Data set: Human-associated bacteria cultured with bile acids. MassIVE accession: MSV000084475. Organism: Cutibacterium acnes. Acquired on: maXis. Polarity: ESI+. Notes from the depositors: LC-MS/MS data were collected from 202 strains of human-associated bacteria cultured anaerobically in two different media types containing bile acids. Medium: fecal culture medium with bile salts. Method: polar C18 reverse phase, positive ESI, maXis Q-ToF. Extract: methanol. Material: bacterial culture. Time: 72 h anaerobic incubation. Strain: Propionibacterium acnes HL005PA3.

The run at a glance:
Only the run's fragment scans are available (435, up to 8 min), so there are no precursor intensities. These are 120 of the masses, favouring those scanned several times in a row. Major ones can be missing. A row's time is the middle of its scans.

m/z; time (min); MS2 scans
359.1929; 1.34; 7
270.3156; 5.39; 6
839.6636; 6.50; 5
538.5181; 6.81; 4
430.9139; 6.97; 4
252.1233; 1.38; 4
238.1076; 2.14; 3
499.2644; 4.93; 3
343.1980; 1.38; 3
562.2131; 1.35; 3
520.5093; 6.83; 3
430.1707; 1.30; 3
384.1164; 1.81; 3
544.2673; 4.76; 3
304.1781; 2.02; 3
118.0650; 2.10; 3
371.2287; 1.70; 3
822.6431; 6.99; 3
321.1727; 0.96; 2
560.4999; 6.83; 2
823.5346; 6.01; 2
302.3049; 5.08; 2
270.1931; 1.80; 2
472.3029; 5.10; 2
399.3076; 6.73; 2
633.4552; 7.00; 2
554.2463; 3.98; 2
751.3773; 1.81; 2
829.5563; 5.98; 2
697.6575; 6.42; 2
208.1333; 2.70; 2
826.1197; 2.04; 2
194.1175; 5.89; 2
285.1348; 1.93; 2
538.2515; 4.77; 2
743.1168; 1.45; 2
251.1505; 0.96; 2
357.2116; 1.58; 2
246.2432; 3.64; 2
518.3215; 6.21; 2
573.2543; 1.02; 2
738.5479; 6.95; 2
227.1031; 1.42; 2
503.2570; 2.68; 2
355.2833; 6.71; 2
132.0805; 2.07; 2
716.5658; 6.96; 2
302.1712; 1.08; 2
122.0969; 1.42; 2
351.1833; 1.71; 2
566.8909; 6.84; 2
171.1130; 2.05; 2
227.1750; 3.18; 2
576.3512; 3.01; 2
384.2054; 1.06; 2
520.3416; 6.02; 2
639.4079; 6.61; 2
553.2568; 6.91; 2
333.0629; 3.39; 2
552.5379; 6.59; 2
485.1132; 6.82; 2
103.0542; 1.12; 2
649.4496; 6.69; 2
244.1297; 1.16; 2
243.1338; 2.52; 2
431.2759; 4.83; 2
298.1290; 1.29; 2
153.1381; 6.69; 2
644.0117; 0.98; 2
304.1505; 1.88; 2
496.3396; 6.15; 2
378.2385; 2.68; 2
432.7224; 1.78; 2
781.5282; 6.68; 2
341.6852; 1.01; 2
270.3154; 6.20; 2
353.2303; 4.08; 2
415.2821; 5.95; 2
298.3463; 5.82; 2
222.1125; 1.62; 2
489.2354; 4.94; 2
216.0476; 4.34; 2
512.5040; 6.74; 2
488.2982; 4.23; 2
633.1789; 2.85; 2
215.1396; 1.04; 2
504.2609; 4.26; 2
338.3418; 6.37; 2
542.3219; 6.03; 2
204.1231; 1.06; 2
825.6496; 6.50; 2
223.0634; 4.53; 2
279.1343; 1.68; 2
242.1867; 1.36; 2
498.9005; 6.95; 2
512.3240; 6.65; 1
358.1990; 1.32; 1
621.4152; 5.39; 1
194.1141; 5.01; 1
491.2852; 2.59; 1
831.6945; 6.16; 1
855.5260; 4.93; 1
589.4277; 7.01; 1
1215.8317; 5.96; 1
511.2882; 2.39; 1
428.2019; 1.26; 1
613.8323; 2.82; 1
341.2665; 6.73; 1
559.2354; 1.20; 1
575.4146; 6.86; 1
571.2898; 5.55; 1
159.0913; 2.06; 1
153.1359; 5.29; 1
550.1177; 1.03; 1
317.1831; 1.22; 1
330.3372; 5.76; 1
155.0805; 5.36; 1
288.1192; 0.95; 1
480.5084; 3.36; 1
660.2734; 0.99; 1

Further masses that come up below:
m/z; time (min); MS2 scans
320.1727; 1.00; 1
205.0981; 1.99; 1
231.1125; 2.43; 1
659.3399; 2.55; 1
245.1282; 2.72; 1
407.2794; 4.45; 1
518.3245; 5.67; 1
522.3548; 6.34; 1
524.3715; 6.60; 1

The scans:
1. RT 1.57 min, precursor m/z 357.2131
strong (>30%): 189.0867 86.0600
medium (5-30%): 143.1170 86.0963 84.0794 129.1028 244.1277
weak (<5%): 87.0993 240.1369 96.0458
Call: [M+H]+ of C16H28N4O5; a weak lead is Ile-Pro-Gln, CCC(C)C(N)C(=O)N1CCCC1C(=O)NC(CCC(N)=O)C(=O)O or something close to it. A better scan would help confirm this.
Possible structures for C16H28N4O5 [M+H]+ (probability):
Ile-Pro-Gln, CCC(C)C(N)C(=O)N1CCCC1C(=O)NC(CCC(N)=O)C(=O)O (0.31)
Leu-Pro-Gln, CC(C)CC(N)C(=O)N1CCCC1C(=O)NC(CCC(N)=O)C(=O)O (0.16)
not listed (0.53)
Peaks:
86.0600 C4H8NO+
86.0963 C5H12N+
129.1028 C6H13N2O+
143.1170 C7H15N2O+
189.0867 C7H13N2O4+
244.1277 C10H18N3O4+

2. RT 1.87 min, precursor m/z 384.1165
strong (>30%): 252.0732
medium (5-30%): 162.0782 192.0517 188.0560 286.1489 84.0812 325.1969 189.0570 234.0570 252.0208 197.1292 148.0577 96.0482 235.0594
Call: [M+H]+ of C14H17N5O8; probably S-N6-succinyladenosine, O=C(O)CC(Nc1ncnc2c1ncn2C1OC(CO)C(O)C1O)C(=O)O or a near isomer.
Possible structures for C14H17N5O8 [M+H]+ (probability):
S-N6-succinyladenosine, O=C(O)CC(Nc1ncnc2c1ncn2C1OC(CO)C(O)C1O)C(=O)O (0.45)
not listed (0.55)
Peaks:
84.0812 C5H10N+
192.0517 C7H6N5O2+
252.0732 C9H10N5O4+

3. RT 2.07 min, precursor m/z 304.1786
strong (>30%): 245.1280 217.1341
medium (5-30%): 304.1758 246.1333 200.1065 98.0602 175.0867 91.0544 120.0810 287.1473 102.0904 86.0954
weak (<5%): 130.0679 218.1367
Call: [M+H]+ of C15H21N5O2; probably N=C(N)NCCCC1NC(=O)C(Cc2ccccc2)NC1=O or a near isomer.
Peaks:
86.0954 C5H12N+
91.0544 C7H7+
98.0602 C5H8NO+
102.0904 C5H12NO+
120.0810 C8H10N+
175.0867 C10H11N2O+
200.1065 C13H14NO+
217.1341 C13H17N2O+ (loss of C2H5N3O)
245.1280 C14H17N2O2+ (loss of CH5N3)
304.1758 C15H22N5O2+ precursor

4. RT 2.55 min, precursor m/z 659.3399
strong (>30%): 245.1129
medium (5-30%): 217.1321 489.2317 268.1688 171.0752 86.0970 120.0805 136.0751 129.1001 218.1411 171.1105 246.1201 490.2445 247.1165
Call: [M+H]+ of C32H46N6O9; probably CC(NC(=O)C(N)C(C)C)C(=O)N1CCCC1C(=O)NC(Cc1ccccc1)C(=O)N1CCCC1C(=O)NC(CCC(=O)O)C(=O)O or a near isomer.
Peaks:
86.0970 C5H12N+
120.0805 C8H10N+
136.0751 C8H10NO+
246.1201 C8H16N5O4+
268.1688 C18H22NO+
490.2445 C26H36NO8+

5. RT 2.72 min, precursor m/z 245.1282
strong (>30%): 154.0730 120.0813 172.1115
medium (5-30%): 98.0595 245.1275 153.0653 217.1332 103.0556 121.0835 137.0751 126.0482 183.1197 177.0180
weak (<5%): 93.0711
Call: [M+H]+ of C14H16N2O2; probably cyclo(L-Phe-D-Pro), O=C1NC(Cc2ccccc2)C(=O)N2CCCC12 or a near isomer. Class: Carboxylic acids and derivatives.
Peaks:
98.0595 C5H8NO+
120.0813 C8H10N+
153.0653 C7H9N2O2+ (loss of C7H8)
154.0730 C7H10N2O2+•
172.1115 C12H14N+ (loss of C2H3NO2)
217.1332 C13H17N2O+ (loss of CO)
245.1275 C14H17N2O2+ precursor

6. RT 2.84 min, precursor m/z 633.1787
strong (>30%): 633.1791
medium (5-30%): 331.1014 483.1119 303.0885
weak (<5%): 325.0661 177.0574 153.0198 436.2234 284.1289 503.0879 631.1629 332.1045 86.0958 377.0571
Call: [M+Na]+ of C28H34O15; probably Hesperidin, COc1ccc(C2CC(=O)c3c(O)cc(OC4OC(COC5OC(C)C(O)C(O)C5O)C(O)C(O)C4O)cc3O2)cc1O or a near isomer. A better scan would help confirm this.
Possible structures for C28H34O15 [M+Na]+ (probability):
Hesperidin, COc1ccc(C2CC(=O)c3c(O)cc(OC4OC(COC5OC(C)C(O)C(O)C5O)C(O)C(O)C4O)cc3O2)cc1O (0.43)
Clematin, COc1cc(C2CC(=O)c3c(O)cc(OC4OC(COC5OC(C)C(O)C(O)C5O)C(O)C(O)C4O)cc3O2)ccc1O (0.06)
COc1cc(C2CC(=O)c3c(O)cc(OC4OC(CO)C(O)C(O)C4OC4OC(C)C(O)C(O)C4O)cc3O2)ccc1O (0.04)
Neohesperidin, COc1ccc(C2CC(=O)c3c(O)cc(OC4OC(CO)C(O)C(O)C4OC4OC(C)C(O)C(O)C4O)cc3O2)cc1O (0.03)
not listed (0.44)
Peaks:
377.0571 C10H17O15+
633.1791 C28H34NaO15+ precursor

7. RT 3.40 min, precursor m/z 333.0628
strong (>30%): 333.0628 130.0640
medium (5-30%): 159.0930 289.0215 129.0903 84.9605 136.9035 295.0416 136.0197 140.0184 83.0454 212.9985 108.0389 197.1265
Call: [M+Na]+ of C12H14N4O4S; probably Sulfadimethoxine, COc1cc(NS(=O)(=O)c2ccc(N)cc2)nc(OC)n1 or a near isomer. Another ion of the same compound would help confirm this.
Peaks:
130.0640 C9H8N+
136.0197 C5H7NNaS+
212.9985 C10H6NaO2S+
333.0628 C12H14N4NaO4S+ precursor

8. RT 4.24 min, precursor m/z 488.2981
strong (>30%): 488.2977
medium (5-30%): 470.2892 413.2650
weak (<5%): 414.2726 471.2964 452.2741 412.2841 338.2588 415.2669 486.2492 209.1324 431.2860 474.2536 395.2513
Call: [M+Na]+ of C26H43NO6; probably glycocholic acid, CC(CCC(=O)NCC(=O)O)C1CCC2C3C(O)CC4CC(O)CCC4(C)C3CC(O)C12C or a near isomer.
Possible structures for C26H43NO6 [M+Na]+ (probability):
glycocholic acid, CC(CCC(=O)NCC(=O)O)C1CCC2C3C(O)CC4CC(O)CCC4(C)C3CC(O)C12C (0.36)
CC(CCC(=O)NCC(=O)O)C1CCC2C3CC(O)C4CC(O)CCC4(C)C3CC(O)C12C (0.11)
CC(CCC(=O)NCC(=O)O)C1CCC2C3(O)CCC4CC(O)CCC4(C)C3CC(O)C12C (0.05)
not listed (0.48)
Peaks:
209.1324 C16H17+
413.2650 C24H38NaO4+ (loss of C2H5NO2)
414.2726 C24H39NaO4+•
470.2892 C26H41NNaO5+ (loss of H2O)
471.2964 C26H42NNaO5+•
488.2977 C26H43NNaO6+ precursor

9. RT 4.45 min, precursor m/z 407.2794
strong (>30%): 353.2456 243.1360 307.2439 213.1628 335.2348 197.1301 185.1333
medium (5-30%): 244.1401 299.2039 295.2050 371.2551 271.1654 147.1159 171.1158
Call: [M+H]+ of C24H38O5, probably 3-alpha-7-beta-12-keto, CC(CCC(=O)O)C1CCC2C3C(O)CC4CC(O)CCC4(C)C3CC(=O)C12C. Much of the strong signal is not assigned to this ion.

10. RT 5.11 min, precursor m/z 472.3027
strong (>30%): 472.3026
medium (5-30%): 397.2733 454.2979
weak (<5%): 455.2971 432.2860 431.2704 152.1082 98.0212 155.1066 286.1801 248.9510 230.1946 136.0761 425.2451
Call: [M+Na]+ of C26H43NO5; a weak lead is glycodeoxycholic acid, CC(CCC(=O)NCC(=O)O)C1CCC2C3CCC4CC(O)CCC4(C)C3CC(O)C12C or something close to it.

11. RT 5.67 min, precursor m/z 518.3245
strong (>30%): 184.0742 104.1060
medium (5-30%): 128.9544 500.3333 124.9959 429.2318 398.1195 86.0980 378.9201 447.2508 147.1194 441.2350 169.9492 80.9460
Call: [M+H]+ of LPC 18:3, C26H48NO7P (rule-based lipid annotation).
Peaks:
104.1060 C5H14NO+
169.9492 CHNO7P+
184.0742 C5H15NO4P+
447.2508 C22H40O7P+ (loss of C4H9N)

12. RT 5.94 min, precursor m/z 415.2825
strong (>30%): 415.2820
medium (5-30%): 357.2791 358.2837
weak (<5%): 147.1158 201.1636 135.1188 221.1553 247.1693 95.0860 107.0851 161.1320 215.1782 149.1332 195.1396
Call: Level 2: Deoxycholic acid | C24H40O4 | [M+Na]+ | CC(CCC(=O)O)C1CCC2C3CCC4CC(O)CCC4(C)C3CC(O)C12C Ambiguous: Hyodeoxycholic acid (CC(CCC(=O)O)C1CCC2C3CC(O)C4CC(O)CCC4(C)C3CCC12C) fits too.
Peaks:
95.0860 C7H11+
107.0851 C8H11+
147.1158 C11H15+
149.1332 C11H17+
161.1320 C12H17+
201.1636 C15H21+
215.1782 C16H23+
247.1693 C16H23O2+
357.2791 C24H37O2+
415.2820 C24H40NaO4+ precursor

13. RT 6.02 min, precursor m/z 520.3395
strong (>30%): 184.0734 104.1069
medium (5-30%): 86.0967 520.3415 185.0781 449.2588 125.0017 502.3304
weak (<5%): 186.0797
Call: Fragments are those of a lysophosphatidylcholine. Mass fits LPC 18:2, C26H50NO7P, as [M+H]+.
Peaks:
86.0967 C5H12N+
104.1069 C5H14NO+
184.0734 C5H15NO4P+
502.3304 C26H49NO6P+ (loss of H2O)
520.3415 C26H51NO7P+ precursor

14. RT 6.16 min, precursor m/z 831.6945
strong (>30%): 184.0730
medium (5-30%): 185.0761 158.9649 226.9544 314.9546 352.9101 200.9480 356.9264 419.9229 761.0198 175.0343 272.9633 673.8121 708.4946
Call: Likely the lipid SM 42:1;O3 (C47H95N2O7P, [M+H]+).
Peaks:
184.0730 C5H15NO4P+

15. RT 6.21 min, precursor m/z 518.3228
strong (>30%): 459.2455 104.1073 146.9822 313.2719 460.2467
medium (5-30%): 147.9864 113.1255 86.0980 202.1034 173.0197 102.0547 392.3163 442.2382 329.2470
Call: Lipid LPC 16:0 (C24H50NO7P, [M+Na]+); chains and positions are not fixed.
Peaks:
102.0547 C4H8NO2+
104.1073 C5H14NO+
146.9822 C2H5NaO4P+
313.2719 C19H37O3+
329.2470 C22H33O2+
459.2455 C21H41NaO7P+ (loss of C3H9N)

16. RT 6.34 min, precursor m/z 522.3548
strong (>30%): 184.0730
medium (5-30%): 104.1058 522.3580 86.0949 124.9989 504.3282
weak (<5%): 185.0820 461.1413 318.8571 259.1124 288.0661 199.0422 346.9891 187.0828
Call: Fragments are those of a lysophosphatidylcholine. Mass fits LPC 18:1, C26H52NO7P, as [M+H]+. Double-bond position and branching are not determined.
Peaks:
124.9989 C2H6O4P+
184.0730 C5H15NO4P+
522.3580 C26H53NO7P+ precursor

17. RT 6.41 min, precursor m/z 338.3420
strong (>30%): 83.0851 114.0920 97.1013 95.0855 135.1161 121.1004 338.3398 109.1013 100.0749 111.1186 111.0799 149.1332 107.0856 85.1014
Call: C22H43NO, [M+H]+: FA 22:1 amide or an isomer (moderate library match). Double-bond position and branching are not determined.
Peaks:
83.0851 C6H11+
85.1014 C6H13+
95.0855 C7H11+
97.1013 C7H13+
100.0749 C5H10NO+
107.0856 C8H11+
109.1013 C8H13+
111.0799 C7H11O+
114.0920 C6H12NO+
121.1004 C9H13+
135.1161 C10H15+
149.1332 C11H17+
338.3398 C22H44NO+ precursor

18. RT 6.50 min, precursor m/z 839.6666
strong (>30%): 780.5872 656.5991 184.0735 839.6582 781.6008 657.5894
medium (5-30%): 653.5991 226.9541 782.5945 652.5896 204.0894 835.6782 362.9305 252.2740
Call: A weak lead: PC O-40:5, C48H88NO7P, [M+NH4]+. A better scan would help confirm this.
Peaks:
184.0735 C5H15NO4P+
204.0894 C11H12N2O2+•
656.5991 C43H78NO3+
780.5872 C45H83NO7P+ (loss of C3H9N)
781.6008 C45H84NO7P+•
839.6582 C48H92N2O7P+ precursor

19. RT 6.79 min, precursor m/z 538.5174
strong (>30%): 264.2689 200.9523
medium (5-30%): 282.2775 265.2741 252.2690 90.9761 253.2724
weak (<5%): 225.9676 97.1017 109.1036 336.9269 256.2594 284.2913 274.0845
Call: [M+H]+ of Cer 18:1;O2/16:0, C34H67NO3 (rule-based lipid annotation). Double-bond positions are not determined.
Peaks:
97.1017 C7H13+
252.2690 C17H34N+
264.2689 C18H34N+
282.2775 C18H36NO+

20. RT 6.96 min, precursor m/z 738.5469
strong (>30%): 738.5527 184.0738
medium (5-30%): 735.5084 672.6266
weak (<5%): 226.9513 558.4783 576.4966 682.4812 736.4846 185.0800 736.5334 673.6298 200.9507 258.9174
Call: Level 3: PC O-34:5 | C42H76NO7P | [M+H]+. Only the total of carbons and double bonds is known.
Peaks:
184.0738 C5H15NO4P+
576.4966 C36H66NO4+
682.4812 C38H69NO7P+ (loss of C4H8)

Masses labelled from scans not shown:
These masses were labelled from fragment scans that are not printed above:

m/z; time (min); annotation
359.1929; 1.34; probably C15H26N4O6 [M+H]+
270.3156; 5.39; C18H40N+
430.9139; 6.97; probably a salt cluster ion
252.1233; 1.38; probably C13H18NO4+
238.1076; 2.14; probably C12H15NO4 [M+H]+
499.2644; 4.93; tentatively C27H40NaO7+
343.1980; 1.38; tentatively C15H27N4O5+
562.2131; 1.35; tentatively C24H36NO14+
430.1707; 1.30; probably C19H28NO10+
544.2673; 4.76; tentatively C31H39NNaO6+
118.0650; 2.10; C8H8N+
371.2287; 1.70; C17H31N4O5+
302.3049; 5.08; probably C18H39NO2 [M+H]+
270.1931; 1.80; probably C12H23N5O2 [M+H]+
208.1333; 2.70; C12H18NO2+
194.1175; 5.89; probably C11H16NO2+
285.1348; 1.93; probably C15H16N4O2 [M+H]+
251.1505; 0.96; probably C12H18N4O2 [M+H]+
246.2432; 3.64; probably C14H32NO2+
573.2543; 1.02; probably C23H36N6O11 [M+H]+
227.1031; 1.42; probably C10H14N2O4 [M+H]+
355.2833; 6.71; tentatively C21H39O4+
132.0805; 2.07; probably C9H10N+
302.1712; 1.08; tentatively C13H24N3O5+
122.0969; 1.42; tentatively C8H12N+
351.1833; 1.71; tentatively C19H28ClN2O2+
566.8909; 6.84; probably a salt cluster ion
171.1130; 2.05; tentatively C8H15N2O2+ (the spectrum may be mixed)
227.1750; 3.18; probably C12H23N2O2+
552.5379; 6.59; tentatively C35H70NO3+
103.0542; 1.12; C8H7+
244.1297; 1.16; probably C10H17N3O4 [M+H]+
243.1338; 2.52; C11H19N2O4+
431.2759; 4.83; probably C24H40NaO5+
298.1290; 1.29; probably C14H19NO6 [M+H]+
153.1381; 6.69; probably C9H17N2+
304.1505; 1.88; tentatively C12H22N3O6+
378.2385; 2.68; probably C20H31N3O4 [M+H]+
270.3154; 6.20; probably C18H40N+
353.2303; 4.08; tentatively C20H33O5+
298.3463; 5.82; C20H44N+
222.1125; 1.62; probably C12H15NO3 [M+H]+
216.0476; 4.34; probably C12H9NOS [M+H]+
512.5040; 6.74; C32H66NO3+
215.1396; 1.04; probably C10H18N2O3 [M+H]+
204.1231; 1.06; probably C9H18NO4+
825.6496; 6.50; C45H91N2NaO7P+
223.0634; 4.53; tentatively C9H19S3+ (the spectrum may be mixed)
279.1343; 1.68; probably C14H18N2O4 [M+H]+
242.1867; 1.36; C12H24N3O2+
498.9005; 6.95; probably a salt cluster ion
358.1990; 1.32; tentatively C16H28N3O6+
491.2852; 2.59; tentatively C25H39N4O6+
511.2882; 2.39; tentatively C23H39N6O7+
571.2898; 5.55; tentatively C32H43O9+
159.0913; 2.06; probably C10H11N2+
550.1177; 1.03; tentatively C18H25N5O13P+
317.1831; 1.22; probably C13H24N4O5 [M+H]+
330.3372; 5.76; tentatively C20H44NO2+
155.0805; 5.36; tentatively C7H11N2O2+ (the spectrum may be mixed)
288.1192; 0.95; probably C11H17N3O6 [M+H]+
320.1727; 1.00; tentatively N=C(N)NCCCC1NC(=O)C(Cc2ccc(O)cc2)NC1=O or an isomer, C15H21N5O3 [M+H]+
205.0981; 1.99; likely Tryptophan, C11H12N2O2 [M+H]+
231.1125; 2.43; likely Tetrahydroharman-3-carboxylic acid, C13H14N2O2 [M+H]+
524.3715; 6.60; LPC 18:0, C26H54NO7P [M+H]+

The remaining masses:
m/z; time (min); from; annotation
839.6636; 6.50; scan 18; tentatively PC O-40:5, C48H88NO7P [M+NH4]+
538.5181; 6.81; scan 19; Cer 18:1;O2/16:0, C34H67NO3 [M+H]+
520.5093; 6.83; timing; probably [M+H-H2O]+ of the molecule that gives 538.5181 (Cer 18:1;O2/16:0)
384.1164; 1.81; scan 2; likely S-N6-succinyladenosine or an isomer, C14H17N5O8 [M+H]+
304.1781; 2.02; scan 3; likely N=C(N)NCCCC1NC(=O)C(Cc2ccccc2)NC1=O or an isomer, C15H21N5O2 [M+H]+
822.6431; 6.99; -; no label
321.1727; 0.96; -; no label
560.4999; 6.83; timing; probably [M+Na]+ of the molecule that gives 538.5181 (Cer 18:1;O2/16:0)
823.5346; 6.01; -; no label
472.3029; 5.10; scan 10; tentatively glycodeoxycholic acid or an isomer, C26H43NO5 [M+Na]+
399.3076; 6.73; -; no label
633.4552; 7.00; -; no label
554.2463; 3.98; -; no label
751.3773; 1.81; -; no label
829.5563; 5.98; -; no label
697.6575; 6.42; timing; probably [2M+Na]+ of the molecule that gives 338.3418 (tentatively FA 22:1 amide or an isomer), usually a lab contaminant
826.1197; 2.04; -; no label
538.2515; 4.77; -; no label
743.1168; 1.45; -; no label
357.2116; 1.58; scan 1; tentatively Ile-Pro-Gln or an isomer, C16H28N4O5 [M+H]+
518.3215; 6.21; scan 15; LPC 16:0, C24H50NO7P [M+Na]+
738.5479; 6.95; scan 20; PC O-34:5, C42H76NO7P [M+H]+
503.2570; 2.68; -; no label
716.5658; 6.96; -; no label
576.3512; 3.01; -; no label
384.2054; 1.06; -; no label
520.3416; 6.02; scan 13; LPC 18:2, C26H50NO7P [M+H]+
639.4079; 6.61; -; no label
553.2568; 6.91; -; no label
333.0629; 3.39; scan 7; likely Sulfadimethoxine or an isomer, C12H14N4O4S [M+Na]+, often an added standard
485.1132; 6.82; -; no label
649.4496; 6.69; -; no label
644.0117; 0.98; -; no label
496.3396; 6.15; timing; probably [M+H]+ of the molecule that gives 518.3215 (LPC 16:0)
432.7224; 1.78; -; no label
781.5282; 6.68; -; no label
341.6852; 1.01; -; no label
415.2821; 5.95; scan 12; putatively Deoxycholic acid or an isomer, C24H40O4 [M+Na]+
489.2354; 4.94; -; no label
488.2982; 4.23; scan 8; likely glycocholic acid or an isomer, C26H43NO6 [M+Na]+
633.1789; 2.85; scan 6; likely Hesperidin or an isomer, C28H34O15 [M+Na]+
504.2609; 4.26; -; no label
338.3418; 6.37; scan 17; tentatively FA 22:1 amide or an isomer, C22H43NO [M+H]+, usually a lab contaminant
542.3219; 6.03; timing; probably [M+Na]+ of the molecule that gives 520.3416 (LPC 18:2)
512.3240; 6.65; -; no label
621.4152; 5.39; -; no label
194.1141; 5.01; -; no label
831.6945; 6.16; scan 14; likely SM 42:1;O3, C47H95N2O7P [M+H]+
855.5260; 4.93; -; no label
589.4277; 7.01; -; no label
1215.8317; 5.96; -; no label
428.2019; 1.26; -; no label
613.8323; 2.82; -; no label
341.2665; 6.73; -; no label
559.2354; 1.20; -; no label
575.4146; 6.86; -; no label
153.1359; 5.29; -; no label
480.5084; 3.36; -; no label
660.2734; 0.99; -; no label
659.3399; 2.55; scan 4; likely CC(NC(=O)C(N)C(C)C)C(=O)N1CCCC1C(=O)NC(Cc1ccccc1)C(=O)N1CCCC1C(=O)NC(CCC(=O)O)C(=O)O or an isomer, C32H46N6O9 [M+H]+
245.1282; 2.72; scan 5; likely cyclo(L-Phe-D-Pro) or an isomer, C14H16N2O2 [M+H]+
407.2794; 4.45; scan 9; likely 3-alpha-7-beta-12-keto, C24H38O5 [M+H]+ (the spectrum may be mixed)
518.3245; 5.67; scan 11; LPC 18:3, C26H48NO7P [M+H]+
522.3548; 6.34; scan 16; LPC 18:1, C26H52NO7P [M+H]+

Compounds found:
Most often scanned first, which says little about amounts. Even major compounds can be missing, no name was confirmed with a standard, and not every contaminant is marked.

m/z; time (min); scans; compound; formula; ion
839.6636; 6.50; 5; tentatively PC O-40:5; C48H88NO7P; [M+NH4]+
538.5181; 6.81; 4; Cer 18:1;O2/16:0; C34H67NO3; [M+H]+
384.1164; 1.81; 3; likely S-N6-succinyladenosine or an isomer; C14H17N5O8; [M+H]+
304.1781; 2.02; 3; likely N=C(N)NCCCC1NC(=O)C(Cc2ccccc2)NC1=O or an isomer; C15H21N5O2; [M+H]+
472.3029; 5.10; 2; tentatively glycodeoxycholic acid or an isomer; C26H43NO5; [M+Na]+
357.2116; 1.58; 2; tentatively Ile-Pro-Gln or an isomer; C16H28N4O5; [M+H]+
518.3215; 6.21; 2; LPC 16:0; C24H50NO7P; [M+Na]+
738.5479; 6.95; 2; PC O-34:5; C42H76NO7P; [M+H]+
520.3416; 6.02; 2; LPC 18:2; C26H50NO7P; [M+H]+
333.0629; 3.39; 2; likely Sulfadimethoxine or an isomer, often an added standard; C12H14N4O4S; [M+Na]+
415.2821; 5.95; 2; putatively Deoxycholic acid or an isomer; C24H40O4; [M+Na]+
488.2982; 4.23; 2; likely glycocholic acid or an isomer; C26H43NO6; [M+Na]+
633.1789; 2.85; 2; likely Hesperidin or an isomer; C28H34O15; [M+Na]+
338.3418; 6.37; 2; tentatively FA 22:1 amide or an isomer, usually a lab contaminant; C22H43NO; [M+H]+
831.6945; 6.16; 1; likely SM 42:1;O3; C47H95N2O7P; [M+H]+
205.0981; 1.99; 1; likely Tryptophan; C11H12N2O2; [M+H]+
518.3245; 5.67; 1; LPC 18:3; C26H48NO7P; [M+H]+
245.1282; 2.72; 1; likely cyclo(L-Phe-D-Pro) or an isomer; C14H16N2O2; [M+H]+
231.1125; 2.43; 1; likely Tetrahydroharman-3-carboxylic acid; C13H14N2O2; [M+H]+
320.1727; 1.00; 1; tentatively N=C(N)NCCCC1NC(=O)C(Cc2ccc(O)cc2)NC1=O or an isomer; C15H21N5O3; [M+H]+
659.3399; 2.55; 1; likely CC(NC(=O)C(N)C(C)C)C(=O)N1CCCC1C(=O)NC(Cc1ccccc1)C(=O)N1CCCC1C(=O)NC(CCC(=O)O)C(=O)O or an isomer; C32H46N6O9; [M+H]+
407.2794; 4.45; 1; likely 3-alpha-7-beta-12-keto (the spectrum may be mixed); C24H38O5; [M+H]+
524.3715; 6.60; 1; LPC 18:0; C26H54NO7P; [M+H]+
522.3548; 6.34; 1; LPC 18:1; C26H52NO7P; [M+H]+